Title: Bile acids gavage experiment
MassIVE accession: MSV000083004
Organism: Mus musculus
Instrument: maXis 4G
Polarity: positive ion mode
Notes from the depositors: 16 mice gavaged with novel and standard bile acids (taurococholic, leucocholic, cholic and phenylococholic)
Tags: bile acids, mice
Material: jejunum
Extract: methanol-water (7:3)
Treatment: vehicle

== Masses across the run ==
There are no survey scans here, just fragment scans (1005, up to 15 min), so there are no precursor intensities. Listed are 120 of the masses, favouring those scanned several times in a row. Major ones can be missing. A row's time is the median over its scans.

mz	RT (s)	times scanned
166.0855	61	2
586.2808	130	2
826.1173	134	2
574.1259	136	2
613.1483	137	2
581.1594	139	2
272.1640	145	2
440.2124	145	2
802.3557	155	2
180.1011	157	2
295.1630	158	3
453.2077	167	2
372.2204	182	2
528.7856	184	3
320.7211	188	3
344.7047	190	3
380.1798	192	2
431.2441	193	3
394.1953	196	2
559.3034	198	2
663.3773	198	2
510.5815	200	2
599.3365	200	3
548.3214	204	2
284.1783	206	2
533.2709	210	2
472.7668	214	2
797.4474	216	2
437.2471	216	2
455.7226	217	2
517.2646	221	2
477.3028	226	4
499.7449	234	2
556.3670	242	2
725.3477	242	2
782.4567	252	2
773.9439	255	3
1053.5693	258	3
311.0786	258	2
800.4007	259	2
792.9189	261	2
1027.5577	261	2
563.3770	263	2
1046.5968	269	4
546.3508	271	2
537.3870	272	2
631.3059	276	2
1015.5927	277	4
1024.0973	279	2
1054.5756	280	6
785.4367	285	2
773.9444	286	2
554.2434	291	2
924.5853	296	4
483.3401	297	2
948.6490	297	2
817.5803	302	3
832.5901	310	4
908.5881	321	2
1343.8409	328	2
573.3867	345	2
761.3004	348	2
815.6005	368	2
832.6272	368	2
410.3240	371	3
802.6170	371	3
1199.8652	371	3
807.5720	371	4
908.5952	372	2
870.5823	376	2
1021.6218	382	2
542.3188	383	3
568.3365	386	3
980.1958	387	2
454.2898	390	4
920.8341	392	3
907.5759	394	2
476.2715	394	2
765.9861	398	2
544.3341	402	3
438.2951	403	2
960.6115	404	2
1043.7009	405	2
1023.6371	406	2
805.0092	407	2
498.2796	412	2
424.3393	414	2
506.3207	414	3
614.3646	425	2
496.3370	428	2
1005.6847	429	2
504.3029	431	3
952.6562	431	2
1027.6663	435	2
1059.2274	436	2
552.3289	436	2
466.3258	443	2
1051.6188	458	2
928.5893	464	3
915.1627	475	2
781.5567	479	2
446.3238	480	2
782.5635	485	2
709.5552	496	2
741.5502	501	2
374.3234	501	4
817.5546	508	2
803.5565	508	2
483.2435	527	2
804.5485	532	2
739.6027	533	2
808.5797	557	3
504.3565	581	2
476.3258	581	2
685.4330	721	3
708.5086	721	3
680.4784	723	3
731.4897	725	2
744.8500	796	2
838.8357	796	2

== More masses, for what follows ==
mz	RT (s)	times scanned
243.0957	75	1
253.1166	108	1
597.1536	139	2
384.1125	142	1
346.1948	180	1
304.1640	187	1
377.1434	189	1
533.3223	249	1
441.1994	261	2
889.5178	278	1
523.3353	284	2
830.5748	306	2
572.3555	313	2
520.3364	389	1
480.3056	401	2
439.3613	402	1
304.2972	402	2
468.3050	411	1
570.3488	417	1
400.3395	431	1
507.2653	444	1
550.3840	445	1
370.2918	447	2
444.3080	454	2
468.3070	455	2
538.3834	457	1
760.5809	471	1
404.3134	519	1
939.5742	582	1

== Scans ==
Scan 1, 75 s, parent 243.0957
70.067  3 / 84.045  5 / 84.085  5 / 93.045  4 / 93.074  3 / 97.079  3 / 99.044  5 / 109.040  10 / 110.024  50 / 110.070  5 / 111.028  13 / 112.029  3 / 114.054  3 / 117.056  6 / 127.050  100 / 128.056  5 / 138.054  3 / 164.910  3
[M+H]+ of C10H14N2O5, probably Thymidine, Cc1cn(C2CC(O)C(CO)O2)c(=O)[nH]c1=O. Likely class: Pyrimidine nucleosides.
Peak assignments:
  m/z 84.045 C4H6NO+
  m/z 99.044 C5H7O2+
  m/z 109.040 C5H5N2O+
  m/z 110.024 C5H4NO2+
  m/z 127.050 C5H7N2O2+ (*n1cc(C)c(=O)[nH]c1=O)
Possible structures for C10H14N2O5 [M+H]+ (probability):
  Thymidine, Cc1cn(C2CC(O)C(CO)O2)c(=O)[nH]c1=O (0.74)
  CC=C1C(=O)NC(=O)N1C1CC(O)C(CO)O1 (0.04)
  none of these (0.22)

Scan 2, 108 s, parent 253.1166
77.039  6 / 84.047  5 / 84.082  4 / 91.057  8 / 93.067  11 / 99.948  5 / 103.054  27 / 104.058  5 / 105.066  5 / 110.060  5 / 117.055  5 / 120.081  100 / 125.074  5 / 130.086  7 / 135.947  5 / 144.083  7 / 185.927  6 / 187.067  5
[M+H]+ of C12H16N2O4; probably H-Phe-Ser-OH, NC(Cc1ccccc1)C(=O)NC(CO)C(=O)O or a near isomer. Likely class: Carboxylic acids and derivatives.
Peak assignments:
  m/z 77.039 C6H5+
  m/z 84.082 C5H10N+
  m/z 93.067 C2H9N2O2+
  m/z 103.054 C8H7+
  m/z 105.066 C3H9N2O2+
  m/z 110.060 C6H8NO+
  m/z 117.055 C5H9O3+
  m/z 120.081 C8H10N+
  m/z 130.086 C6H12NO2+

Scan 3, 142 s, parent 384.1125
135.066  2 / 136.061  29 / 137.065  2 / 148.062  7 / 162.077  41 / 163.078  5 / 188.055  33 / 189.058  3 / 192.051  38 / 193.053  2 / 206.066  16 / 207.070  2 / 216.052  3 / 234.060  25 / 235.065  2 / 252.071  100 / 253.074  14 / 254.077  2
C14H17N5O8, seen as [M+H]+. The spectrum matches S-N6-succinyladenosine, O=C(O)CC(Nc1ncnc2c1ncn2C1OC(CO)C(O)C1O)C(=O)O (MSI level 2). Belongs to Purine nucleosides.
Peak assignments:
  m/z 148.062 C6H6N5+
  m/z 188.055 C7H10NO5+
  m/z 192.051 C7H6N5O2+
  m/z 206.066 C7H12NO6+
  m/z 234.060 C8H12NO7+
  m/z 252.071 C8H14NO8+

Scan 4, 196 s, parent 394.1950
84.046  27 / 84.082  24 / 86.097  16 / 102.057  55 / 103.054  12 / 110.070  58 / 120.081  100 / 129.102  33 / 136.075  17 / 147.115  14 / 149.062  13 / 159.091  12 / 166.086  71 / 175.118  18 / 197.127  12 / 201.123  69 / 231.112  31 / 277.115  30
[M+H]+ of C19H27N3O6; probably Glu-Val-Phe, CC(C)C(NC(=O)C(N)CCC(=O)O)C(=O)NC(Cc1ccccc1)C(=O)O or a near isomer.
Peak assignments:
  m/z 86.097 C5H12N+
  m/z 103.054 C8H7+
  m/z 110.070 C5H8N3+
  m/z 120.081 C8H10N+
  m/z 129.102 C6H13N2O+
  m/z 136.075 C8H10NO+
  m/z 159.091 C10H11N2+
  m/z 166.086 C9H12NO2+
  m/z 197.127 C10H17N2O2+
  m/z 201.123 C9H17N2O3+
  m/z 231.112 C13H15N2O2+
Possible structures for C19H27N3O6 [M+H]+ (probability):
  Glu-Val-Phe, CC(C)C(NC(=O)C(N)CCC(=O)O)C(=O)NC(Cc1ccccc1)C(=O)O (0.26)
  Glu-Phe-Val, CC(C)C(NC(=O)C(Cc1ccccc1)NC(=O)C(N)CCC(=O)O)C(=O)O (0.05)
  Asp-Ile-Phe, CCC(C)C(NC(=O)C(N)CC(=O)O)C(=O)NC(Cc1ccccc1)C(=O)O (0.04)
  Val-Glu-Phe, CC(C)C(N)C(=O)NC(CCC(=O)O)C(=O)NC(Cc1ccccc1)C(=O)O (0.03)
  none of these (0.62)

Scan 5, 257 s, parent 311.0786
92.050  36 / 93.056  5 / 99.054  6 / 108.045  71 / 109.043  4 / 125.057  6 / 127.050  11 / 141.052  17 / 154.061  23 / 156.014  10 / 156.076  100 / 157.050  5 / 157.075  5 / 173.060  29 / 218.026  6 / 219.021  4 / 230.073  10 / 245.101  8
C12H14N4O4S, seen as [M+H]+. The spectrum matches Sulfadimethoxine, COc1cc(NS(=O)(=O)c2ccc(N)cc2)nc(OC)n1 (MSI level 2). Belongs to Benzenoids / Benzene and substituted derivatives.
Peak assignments:
  m/z 127.050 C5H7N2O2+
  m/z 154.061 C6H8N3O2+ (*Nc1cc(OC)nc(OC)n1)
  m/z 156.076 C6H10N3O2+ (*Nc1cc(OC)nc(OC)n1)
  m/z 218.026 C11H8NO2S+ (CH7N3O2 lost)

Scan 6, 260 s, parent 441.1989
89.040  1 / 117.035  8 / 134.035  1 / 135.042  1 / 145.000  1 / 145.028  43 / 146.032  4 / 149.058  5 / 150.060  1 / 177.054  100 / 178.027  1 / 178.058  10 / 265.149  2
Level 3: C24H28N2O6 | [M+H]+ | Diferuloyl putrescine or isomer | COc1cc(C=CC(=O)NCCCCNC(=O)C=Cc2ccc(O)c(OC)c2)ccc1O. Belongs to Benzenoids / Phenols.
Peak assignments:
  m/z 145.028 C9H5O2+
  m/z 177.054 C10H9O3+

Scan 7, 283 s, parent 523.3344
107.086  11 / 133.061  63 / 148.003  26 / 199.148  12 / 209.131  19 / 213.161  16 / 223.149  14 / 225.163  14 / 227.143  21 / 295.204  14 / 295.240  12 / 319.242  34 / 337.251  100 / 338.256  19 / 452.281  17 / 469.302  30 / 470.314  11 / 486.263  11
[M+H]+ of C28H46N2O7. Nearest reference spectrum Asn-CA, CC(CCC(=O)NC(CC(N)=O)C(=O)O)C1CCC2C3C(O)CC4CC(O)CCC4(C)C3CC(O)C12C; the fit is partial, so an isomer is as likely.
Peak assignments:
  m/z 133.061 C4H9N2O3+
  m/z 199.148 C15H19+
  m/z 223.149 C17H19+
  m/z 225.163 C17H21+
  m/z 227.143 C16H19O+
  m/z 452.281 C28H38NO4+
  m/z 469.302 C25H43NO7+•
  m/z 470.314 C28H42N2O4+•

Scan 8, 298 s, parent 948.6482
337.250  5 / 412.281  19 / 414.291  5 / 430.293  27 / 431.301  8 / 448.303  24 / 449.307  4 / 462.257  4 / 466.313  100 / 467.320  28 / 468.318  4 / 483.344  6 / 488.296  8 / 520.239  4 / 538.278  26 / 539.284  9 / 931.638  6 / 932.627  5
[2M+NH4]+ of C26H43NO6, probably glycocholic acid, CC(CCC(=O)NCC(=O)O)C1CCC2C3C(O)CC4CC(O)CCC4(C)C3CC(O)C12C. Likely class: Steroids and steroid derivatives. Another ion of the same compound would help confirm this.
Peak assignments:
  m/z 337.250 C19H33N2O3+
  m/z 414.291 C28H36N3+
  m/z 430.293 C26H40NO4+
  m/z 431.301 C23H43O7+
  m/z 466.313 C21H44N3O8+
  m/z 467.320 C23H47O9+
  m/z 483.344 C26H47N2O6+
  m/z 538.278 C28H42O10+•

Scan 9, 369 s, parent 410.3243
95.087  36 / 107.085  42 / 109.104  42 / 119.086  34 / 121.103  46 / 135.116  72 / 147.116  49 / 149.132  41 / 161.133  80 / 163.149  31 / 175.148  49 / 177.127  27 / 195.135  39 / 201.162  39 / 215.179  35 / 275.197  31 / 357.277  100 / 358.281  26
Formula C24H40O4, ion [M+NH4]+. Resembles Deoxycholic acid (CC(CCC(=O)O)C1CCC2C3CCC4CC(O)CCC4(C)C3CC(O)C12C) but not peak for peak; possibly an isomer. Class: Lipids and lipid-like molecules / Steroids and steroid derivatives.
Peak assignments:
  m/z 107.085 C8H11+
  m/z 119.086 C9H11+
  m/z 135.116 C10H15+
  m/z 147.116 C11H15+
  m/z 149.132 C11H17+
  m/z 161.133 C12H17+
  m/z 163.149 C12H19+
  m/z 175.148 C13H19+
  m/z 215.179 C16H23+
  m/z 357.277 C24H37O2+ (2 H2O + NH3 lost)

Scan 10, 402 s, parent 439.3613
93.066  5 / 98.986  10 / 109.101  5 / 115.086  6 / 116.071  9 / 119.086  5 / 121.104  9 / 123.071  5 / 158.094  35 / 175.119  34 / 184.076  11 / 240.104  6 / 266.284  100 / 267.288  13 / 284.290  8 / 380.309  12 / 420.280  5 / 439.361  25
Likely the lipid FA 18:1 amide of arginine (C24H46N4O3, [M+H]+).
Peak assignments:
  m/z 93.066 C2H9N2O2+
  m/z 109.101 C8H13+
  m/z 115.086 C5H11N2O+
  m/z 116.071 C5H10NO2+
  m/z 119.086 C9H11+
  m/z 175.119 C6H15N4O2+
  m/z 184.076 C12H10NO+
  m/z 266.284 C18H36N+
  m/z 439.361 C24H47N4O3+ precursor

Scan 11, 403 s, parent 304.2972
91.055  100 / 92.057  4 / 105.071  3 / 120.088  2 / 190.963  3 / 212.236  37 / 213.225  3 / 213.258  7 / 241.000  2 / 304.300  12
[M]+ of C21H38N: Benzododecinium, CCCCCCCCCCCC[N+](C)(C)Cc1ccccc1, or an isomer much like it.
Peak assignments:
  m/z 91.055 C7H7+
  m/z 212.236 C14H30N+ (C7H8 lost)
  m/z 213.258 C15H33+ (C6H5N lost)
  m/z 304.300 C21H38N+ precursor

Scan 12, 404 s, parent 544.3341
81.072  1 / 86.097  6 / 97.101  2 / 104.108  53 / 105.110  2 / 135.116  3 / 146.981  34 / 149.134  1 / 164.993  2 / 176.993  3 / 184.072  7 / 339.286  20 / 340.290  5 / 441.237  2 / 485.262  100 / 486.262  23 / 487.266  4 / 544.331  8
[M+Na]+ of LPC 18:1, C26H52NO7P; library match, given at the level the spectrum supports. Class: lysophosphatidylcholine.
Peak assignments:
  m/z 86.097 C5H12N+
  m/z 97.101 C7H13+
  m/z 104.108 C5H14NO+
  m/z 135.116 C10H15+
  m/z 146.981 C2H5NaO4P+
  m/z 339.286 C19H40NaO3+
  m/z 441.237 C21H39NaO6P+
  m/z 485.262 C23H43NaO7P+ (C3H9N lost)
  m/z 544.331 C26H52NNaO7P+ precursor

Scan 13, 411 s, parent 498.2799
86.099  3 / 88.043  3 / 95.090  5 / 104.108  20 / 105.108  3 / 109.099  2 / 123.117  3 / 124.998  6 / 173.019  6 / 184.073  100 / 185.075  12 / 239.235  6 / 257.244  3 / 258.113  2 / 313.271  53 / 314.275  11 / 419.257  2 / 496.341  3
Tentatively the lipid LPS 16:0 (C22H44NO9P, [M+H]+).
Peak assignments:
  m/z 184.073 C5H15NO4P+

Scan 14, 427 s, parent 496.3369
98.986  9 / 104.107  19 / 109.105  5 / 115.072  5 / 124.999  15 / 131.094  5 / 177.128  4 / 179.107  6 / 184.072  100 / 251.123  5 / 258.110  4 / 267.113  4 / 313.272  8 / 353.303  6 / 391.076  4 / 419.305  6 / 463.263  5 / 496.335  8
Level 3: LPC 16:0 | C24H50NO7P | [M+H]+.
Peak assignments:
  m/z 104.107 C5H14NO+
  m/z 177.128 C12H17O+
  m/z 258.110 C8H21NO6P+
  m/z 267.113 C14H20O3P+
  m/z 313.272 C19H37O3+
  m/z 496.335 C24H51NO7P+ precursor

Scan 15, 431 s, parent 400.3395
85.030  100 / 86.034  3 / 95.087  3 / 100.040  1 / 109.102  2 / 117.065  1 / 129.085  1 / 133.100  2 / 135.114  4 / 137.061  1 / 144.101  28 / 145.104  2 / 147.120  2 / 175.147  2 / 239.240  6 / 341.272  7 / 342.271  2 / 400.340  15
[M+H]+ of CAR 16:0, C23H45NO4; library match, given at the level the spectrum supports. The spectrum gives chain length, not branching or attachment site.
Peak assignments:
  m/z 144.101 C7H14NO2+
  m/z 400.340 C23H46NO4+ precursor

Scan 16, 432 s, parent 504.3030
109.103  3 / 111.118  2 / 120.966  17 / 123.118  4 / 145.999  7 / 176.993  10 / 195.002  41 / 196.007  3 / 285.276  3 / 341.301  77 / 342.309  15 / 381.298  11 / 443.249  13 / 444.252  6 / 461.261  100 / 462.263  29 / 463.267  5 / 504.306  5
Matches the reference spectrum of LPE 18:0: C23H48NO7P, ion [M+Na]+. Compound class: lysophosphatidylethanolamine.
Peak assignments:
  m/z 195.002 C3H9NaO6P+
  m/z 381.298 C21H42NaO4+
  m/z 461.261 C21H43NaO7P+ (C2H5N lost)
  m/z 504.306 C23H48NNaO7P+ precursor

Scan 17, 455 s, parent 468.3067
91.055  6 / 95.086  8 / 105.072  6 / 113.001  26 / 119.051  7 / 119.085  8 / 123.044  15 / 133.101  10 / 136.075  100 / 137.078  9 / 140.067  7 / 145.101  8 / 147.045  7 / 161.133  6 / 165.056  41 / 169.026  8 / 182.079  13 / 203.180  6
[M+H]+ of FA 20:4 amide of tyrosine, C29H41NO4; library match, given at the level the spectrum supports. Double-bond position and branching are not determined.
Peak assignments:
  m/z 119.085 C9H11+
  m/z 123.044 C7H7O2+
  m/z 133.101 C10H13+
  m/z 136.075 C8H10NO+
  m/z 145.101 C11H13+
  m/z 161.133 C12H17+
  m/z 165.056 C12H7N+•
  m/z 203.180 C15H23+

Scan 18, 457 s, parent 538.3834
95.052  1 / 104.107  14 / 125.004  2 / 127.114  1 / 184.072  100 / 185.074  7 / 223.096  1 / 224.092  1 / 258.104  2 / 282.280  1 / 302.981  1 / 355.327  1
lysophosphatidylcholine; LPC 19:0; C27H56NO7P; [M+H]+.
Peak assignments:
  m/z 104.107 C5H14NO+
  m/z 184.072 C5H15NO4P+

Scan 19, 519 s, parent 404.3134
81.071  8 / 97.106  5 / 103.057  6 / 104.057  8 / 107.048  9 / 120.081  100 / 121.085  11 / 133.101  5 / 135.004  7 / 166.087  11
[M+H]+ of C25H41NO3; probably Phe-C16:0, CCCCCCCCCCCCCCCC(=O)NC(Cc1ccccc1)C(=O)O or a near isomer. Likely class: Carboxylic acids and derivatives. A better scan would help confirm this.
Peak assignments:
  m/z 120.081 C8H10N+
  m/z 133.101 C10H13+

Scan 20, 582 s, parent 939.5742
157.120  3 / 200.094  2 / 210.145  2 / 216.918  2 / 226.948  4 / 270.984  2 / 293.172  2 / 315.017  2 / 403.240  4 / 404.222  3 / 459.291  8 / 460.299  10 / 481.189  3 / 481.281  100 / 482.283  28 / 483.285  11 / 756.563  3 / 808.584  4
[2M+Na]+ of C28H43O3P; best candidate, uncertain: bis(2,4-ditert-butylphenyl) hydrogen phosphite, CC(C)(C)c1ccc(OP(O)Oc2ccc(C(C)(C)C)cc2C(C)(C)C)c(C(C)(C)C)c1. Likely class: Benzene and substituted derivatives. Another ion of the same compound would help confirm this.
Peak assignments:
  m/z 481.281 C21H48NaO6P2+

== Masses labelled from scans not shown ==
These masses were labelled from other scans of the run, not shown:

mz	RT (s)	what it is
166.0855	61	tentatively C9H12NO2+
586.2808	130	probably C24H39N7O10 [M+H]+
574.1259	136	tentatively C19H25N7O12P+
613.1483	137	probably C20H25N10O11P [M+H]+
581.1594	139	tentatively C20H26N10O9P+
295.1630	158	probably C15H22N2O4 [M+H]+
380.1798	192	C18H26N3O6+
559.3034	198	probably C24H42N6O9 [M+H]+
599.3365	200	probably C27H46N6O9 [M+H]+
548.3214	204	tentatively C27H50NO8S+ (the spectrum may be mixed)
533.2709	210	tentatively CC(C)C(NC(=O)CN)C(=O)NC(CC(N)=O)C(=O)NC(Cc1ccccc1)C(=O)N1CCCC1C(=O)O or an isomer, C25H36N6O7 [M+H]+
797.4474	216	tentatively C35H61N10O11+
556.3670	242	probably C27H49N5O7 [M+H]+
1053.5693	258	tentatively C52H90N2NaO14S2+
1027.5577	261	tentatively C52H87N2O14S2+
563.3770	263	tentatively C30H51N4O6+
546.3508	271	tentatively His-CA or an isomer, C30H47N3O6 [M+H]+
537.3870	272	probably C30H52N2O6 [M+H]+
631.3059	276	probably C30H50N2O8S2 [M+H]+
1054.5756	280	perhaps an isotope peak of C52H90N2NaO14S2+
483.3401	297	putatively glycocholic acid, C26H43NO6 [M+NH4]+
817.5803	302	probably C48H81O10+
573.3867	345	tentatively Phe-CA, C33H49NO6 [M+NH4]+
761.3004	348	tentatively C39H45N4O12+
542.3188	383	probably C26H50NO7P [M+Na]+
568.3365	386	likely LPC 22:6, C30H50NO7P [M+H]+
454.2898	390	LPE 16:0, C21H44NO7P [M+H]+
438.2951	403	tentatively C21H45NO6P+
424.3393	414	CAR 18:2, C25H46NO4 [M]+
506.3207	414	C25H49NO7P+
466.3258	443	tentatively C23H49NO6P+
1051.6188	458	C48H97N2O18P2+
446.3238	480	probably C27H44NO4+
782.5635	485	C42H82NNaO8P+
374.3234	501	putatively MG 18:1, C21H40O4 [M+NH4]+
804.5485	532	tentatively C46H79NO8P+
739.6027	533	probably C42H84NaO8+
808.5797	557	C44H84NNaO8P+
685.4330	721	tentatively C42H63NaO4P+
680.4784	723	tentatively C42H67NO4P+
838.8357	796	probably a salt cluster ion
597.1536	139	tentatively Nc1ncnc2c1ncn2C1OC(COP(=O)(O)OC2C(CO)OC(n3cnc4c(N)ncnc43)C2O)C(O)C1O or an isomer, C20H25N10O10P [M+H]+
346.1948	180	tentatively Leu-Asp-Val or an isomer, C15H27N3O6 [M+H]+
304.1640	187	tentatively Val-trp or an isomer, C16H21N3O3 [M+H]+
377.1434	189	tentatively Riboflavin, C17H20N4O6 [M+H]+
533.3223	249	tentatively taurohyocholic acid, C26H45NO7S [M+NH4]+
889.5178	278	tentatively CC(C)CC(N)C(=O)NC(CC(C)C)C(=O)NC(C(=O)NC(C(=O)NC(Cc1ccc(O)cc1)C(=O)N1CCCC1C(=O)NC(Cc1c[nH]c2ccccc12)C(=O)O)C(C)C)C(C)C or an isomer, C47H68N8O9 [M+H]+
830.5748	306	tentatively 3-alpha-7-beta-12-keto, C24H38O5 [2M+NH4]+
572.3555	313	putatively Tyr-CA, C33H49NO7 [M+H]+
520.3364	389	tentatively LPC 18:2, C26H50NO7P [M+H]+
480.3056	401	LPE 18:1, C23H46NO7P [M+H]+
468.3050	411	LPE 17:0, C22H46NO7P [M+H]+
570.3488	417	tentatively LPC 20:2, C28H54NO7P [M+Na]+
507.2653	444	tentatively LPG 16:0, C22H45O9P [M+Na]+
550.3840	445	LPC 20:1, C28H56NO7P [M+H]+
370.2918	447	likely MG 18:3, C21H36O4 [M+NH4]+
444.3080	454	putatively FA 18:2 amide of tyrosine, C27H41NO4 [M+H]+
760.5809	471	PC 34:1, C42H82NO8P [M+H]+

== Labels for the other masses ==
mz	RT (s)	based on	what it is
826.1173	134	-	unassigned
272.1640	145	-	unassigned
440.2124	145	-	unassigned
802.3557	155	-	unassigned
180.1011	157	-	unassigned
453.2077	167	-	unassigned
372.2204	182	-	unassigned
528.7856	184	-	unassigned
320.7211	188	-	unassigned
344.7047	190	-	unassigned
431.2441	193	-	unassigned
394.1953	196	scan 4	likely Glu-Val-Phe or an isomer, C19H27N3O6 [M+H]+
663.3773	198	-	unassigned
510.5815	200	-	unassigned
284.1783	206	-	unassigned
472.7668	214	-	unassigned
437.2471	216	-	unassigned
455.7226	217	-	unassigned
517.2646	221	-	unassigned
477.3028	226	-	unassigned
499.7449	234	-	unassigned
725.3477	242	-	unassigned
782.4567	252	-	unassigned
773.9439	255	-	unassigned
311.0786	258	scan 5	putatively Sulfadimethoxine, C12H14N4O4S [M+H]+, often an added standard
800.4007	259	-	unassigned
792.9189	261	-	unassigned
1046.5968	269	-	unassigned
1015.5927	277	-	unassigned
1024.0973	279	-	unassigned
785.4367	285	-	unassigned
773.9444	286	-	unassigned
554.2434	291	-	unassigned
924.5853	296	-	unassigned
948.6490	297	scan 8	likely glycocholic acid, C26H43NO6 [2M+NH4]+
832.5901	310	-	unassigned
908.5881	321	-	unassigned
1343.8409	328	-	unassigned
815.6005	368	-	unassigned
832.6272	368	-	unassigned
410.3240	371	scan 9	tentatively Deoxycholic acid or an isomer, C24H40O4 [M+NH4]+
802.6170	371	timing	probably [2M+NH4]+ of the molecule that gives 410.3240 (tentatively Deoxycholic acid or an isomer)
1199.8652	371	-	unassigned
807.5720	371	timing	probably [2M+Na]+ of the molecule that gives 410.3240 (tentatively Deoxycholic acid or an isomer)
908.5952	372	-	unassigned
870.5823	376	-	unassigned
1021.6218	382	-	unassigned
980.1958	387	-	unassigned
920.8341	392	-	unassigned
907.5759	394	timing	probably [2M+H]+ of the molecule that gives 454.2898 (LPE 16:0)
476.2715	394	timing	probably [M+Na]+ of the molecule that gives 454.2898 (LPE 16:0)
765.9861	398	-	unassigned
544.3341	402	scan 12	putatively LPC 18:1, C26H52NO7P [M+Na]+
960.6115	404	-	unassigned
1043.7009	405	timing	probably [2M+H]+ of the molecule that gives 544.3341 (putatively LPC 18:1)
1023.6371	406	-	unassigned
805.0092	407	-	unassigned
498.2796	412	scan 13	tentatively LPS 16:0, C22H44NO9P [M+H]+
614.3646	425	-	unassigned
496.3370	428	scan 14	LPC 16:0, C24H50NO7P [M+H]+
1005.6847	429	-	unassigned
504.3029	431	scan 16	putatively LPE 18:0, C23H48NO7P [M+Na]+
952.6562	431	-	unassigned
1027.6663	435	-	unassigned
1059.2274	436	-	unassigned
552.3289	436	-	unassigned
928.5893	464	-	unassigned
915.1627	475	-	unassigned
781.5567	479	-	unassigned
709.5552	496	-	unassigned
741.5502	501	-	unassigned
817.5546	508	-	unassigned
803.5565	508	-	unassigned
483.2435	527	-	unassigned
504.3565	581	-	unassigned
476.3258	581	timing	probably [M+NH4]+ of the molecule that gives 939.5742 (C28H43O3P), usually a lab contaminant
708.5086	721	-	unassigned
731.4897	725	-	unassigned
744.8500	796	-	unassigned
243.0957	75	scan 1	likely Thymidine, C10H14N2O5 [M+H]+
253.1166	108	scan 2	likely H-Phe-Ser-OH or an isomer, C12H16N2O4 [M+H]+
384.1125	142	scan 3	putatively S-N6-succinyladenosine, C14H17N5O8 [M+H]+
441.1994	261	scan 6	tentatively Diferuloyl putrescine or an isomer, C24H28N2O6 [M+H]+
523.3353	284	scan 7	tentatively Asn-CA or an isomer, C28H46N2O7 [M+H]+
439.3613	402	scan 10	likely FA 18:1 amide of arginine, C24H46N4O3 [M+H]+
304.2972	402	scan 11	Benzododecinium or an isomer, C21H38N [M]+, usually a lab contaminant
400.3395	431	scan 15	putatively CAR 16:0, C23H45NO4 [M+H]+
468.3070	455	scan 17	putatively FA 20:4 amide of tyrosine, C29H41NO4 [M+H]+
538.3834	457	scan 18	LPC 19:0, C27H56NO7P [M+H]+
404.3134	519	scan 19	likely Phe-C16:0 or an isomer, C25H41NO3 [M+H]+
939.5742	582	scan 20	tentatively bis(2,4-ditert-butylphenyl) hydrogen phosphite, C28H43O3P [2M+Na]+, usually a lab contaminant

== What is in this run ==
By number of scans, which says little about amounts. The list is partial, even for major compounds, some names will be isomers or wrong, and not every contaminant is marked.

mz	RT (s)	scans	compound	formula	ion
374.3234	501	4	putatively MG 18:1	C21H40O4	[M+NH4]+
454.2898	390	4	LPE 16:0	C21H44NO7P	[M+H]+
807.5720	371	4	tentatively Deoxycholic acid or an isomer	C24H40O4	probably [2M+Na]+
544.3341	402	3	putatively LPC 18:1	C26H52NO7P	[M+Na]+
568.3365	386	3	likely LPC 22:6	C30H50NO7P	[M+H]+
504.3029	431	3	putatively LPE 18:0	C23H48NO7P	[M+Na]+
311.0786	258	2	putatively Sulfadimethoxine, often an added standard	C12H14N4O4S	[M+H]+
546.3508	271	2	tentatively His-CA or an isomer	C30H47N3O6	[M+H]+
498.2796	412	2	tentatively LPS 16:0	C22H44NO9P	[M+H]+
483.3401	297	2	putatively glycocholic acid	C26H43NO6	[M+NH4]+
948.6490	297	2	likely glycocholic acid	C26H43NO6	[2M+NH4]+
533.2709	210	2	tentatively CC(C)C(NC(=O)CN)C(=O)NC(CC(N)=O)C(=O)NC(Cc1ccccc1)C(=O)N1CCCC1C(=O)O or an isomer	C25H36N6O7	[M+H]+
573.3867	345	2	tentatively Phe-CA	C33H49NO6	[M+NH4]+
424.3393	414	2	CAR 18:2	C25H46NO4	[M]+
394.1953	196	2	likely Glu-Val-Phe or an isomer	C19H27N3O6	[M+H]+
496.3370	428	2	LPC 16:0	C24H50NO7P	[M+H]+
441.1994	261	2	tentatively Diferuloyl putrescine or an isomer	C24H28N2O6	[M+H]+
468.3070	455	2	putatively FA 20:4 amide of tyrosine	C29H41NO4	[M+H]+
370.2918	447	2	likely MG 18:3	C21H36O4	[M+NH4]+
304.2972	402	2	Benzododecinium or an isomer, usually a lab contaminant	C21H38N	[M]+
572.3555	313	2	putatively Tyr-CA	C33H49NO7	[M+H]+
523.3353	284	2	tentatively Asn-CA or an isomer	C28H46N2O7	[M+H]+
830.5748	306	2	tentatively 3-alpha-7-beta-12-keto	C24H38O5	[2M+NH4]+
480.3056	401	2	LPE 18:1	C23H46NO7P	[M+H]+
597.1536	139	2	tentatively Nc1ncnc2c1ncn2C1OC(COP(=O)(O)OC2C(CO)OC(n3cnc4c(N)ncnc43)C2O)C(O)C1O or an isomer	C20H25N10O10P	[M+H]+
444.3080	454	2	putatively FA 18:2 amide of tyrosine	C27H41NO4	[M+H]+
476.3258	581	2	tentatively bis(2,4-ditert-butylphenyl) hydrogen phosphite, usually a lab contaminant	C28H43O3P	probably [M+NH4]+
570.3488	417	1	tentatively LPC 20:2	C28H54NO7P	[M+Na]+
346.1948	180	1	tentatively Leu-Asp-Val or an isomer	C15H27N3O6	[M+H]+
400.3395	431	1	putatively CAR 16:0	C23H45NO4	[M+H]+
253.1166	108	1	likely H-Phe-Ser-OH or an isomer	C12H16N2O4	[M+H]+
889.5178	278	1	tentatively CC(C)CC(N)C(=O)NC(CC(C)C)C(=O)NC(C(=O)NC(C(=O)NC(Cc1ccc(O)cc1)C(=O)N1CCCC1C(=O)NC(Cc1c[nH]c2ccccc12)C(=O)O)C(C)C)C(C)C or an isomer	C47H68N8O9	[M+H]+
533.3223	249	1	tentatively taurohyocholic acid	C26H45NO7S	[M+NH4]+
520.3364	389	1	tentatively LPC 18:2	C26H50NO7P	[M+H]+
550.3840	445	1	LPC 20:1	C28H56NO7P	[M+H]+
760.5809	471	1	PC 34:1	C42H82NO8P	[M+H]+
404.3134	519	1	likely Phe-C16:0 or an isomer	C25H41NO3	[M+H]+
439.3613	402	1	likely FA 18:1 amide of arginine	C24H46N4O3	[M+H]+
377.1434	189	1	tentatively Riboflavin	C17H20N4O6	[M+H]+
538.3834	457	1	LPC 19:0	C27H56NO7P	[M+H]+
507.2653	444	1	tentatively LPG 16:0	C22H45O9P	[M+Na]+
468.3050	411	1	LPE 17:0	C22H46NO7P	[M+H]+
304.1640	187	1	tentatively Val-trp or an isomer	C16H21N3O3	[M+H]+
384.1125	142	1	putatively S-N6-succinyladenosine	C14H17N5O8	[M+H]+
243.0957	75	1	likely Thymidine	C10H14N2O5	[M+H]+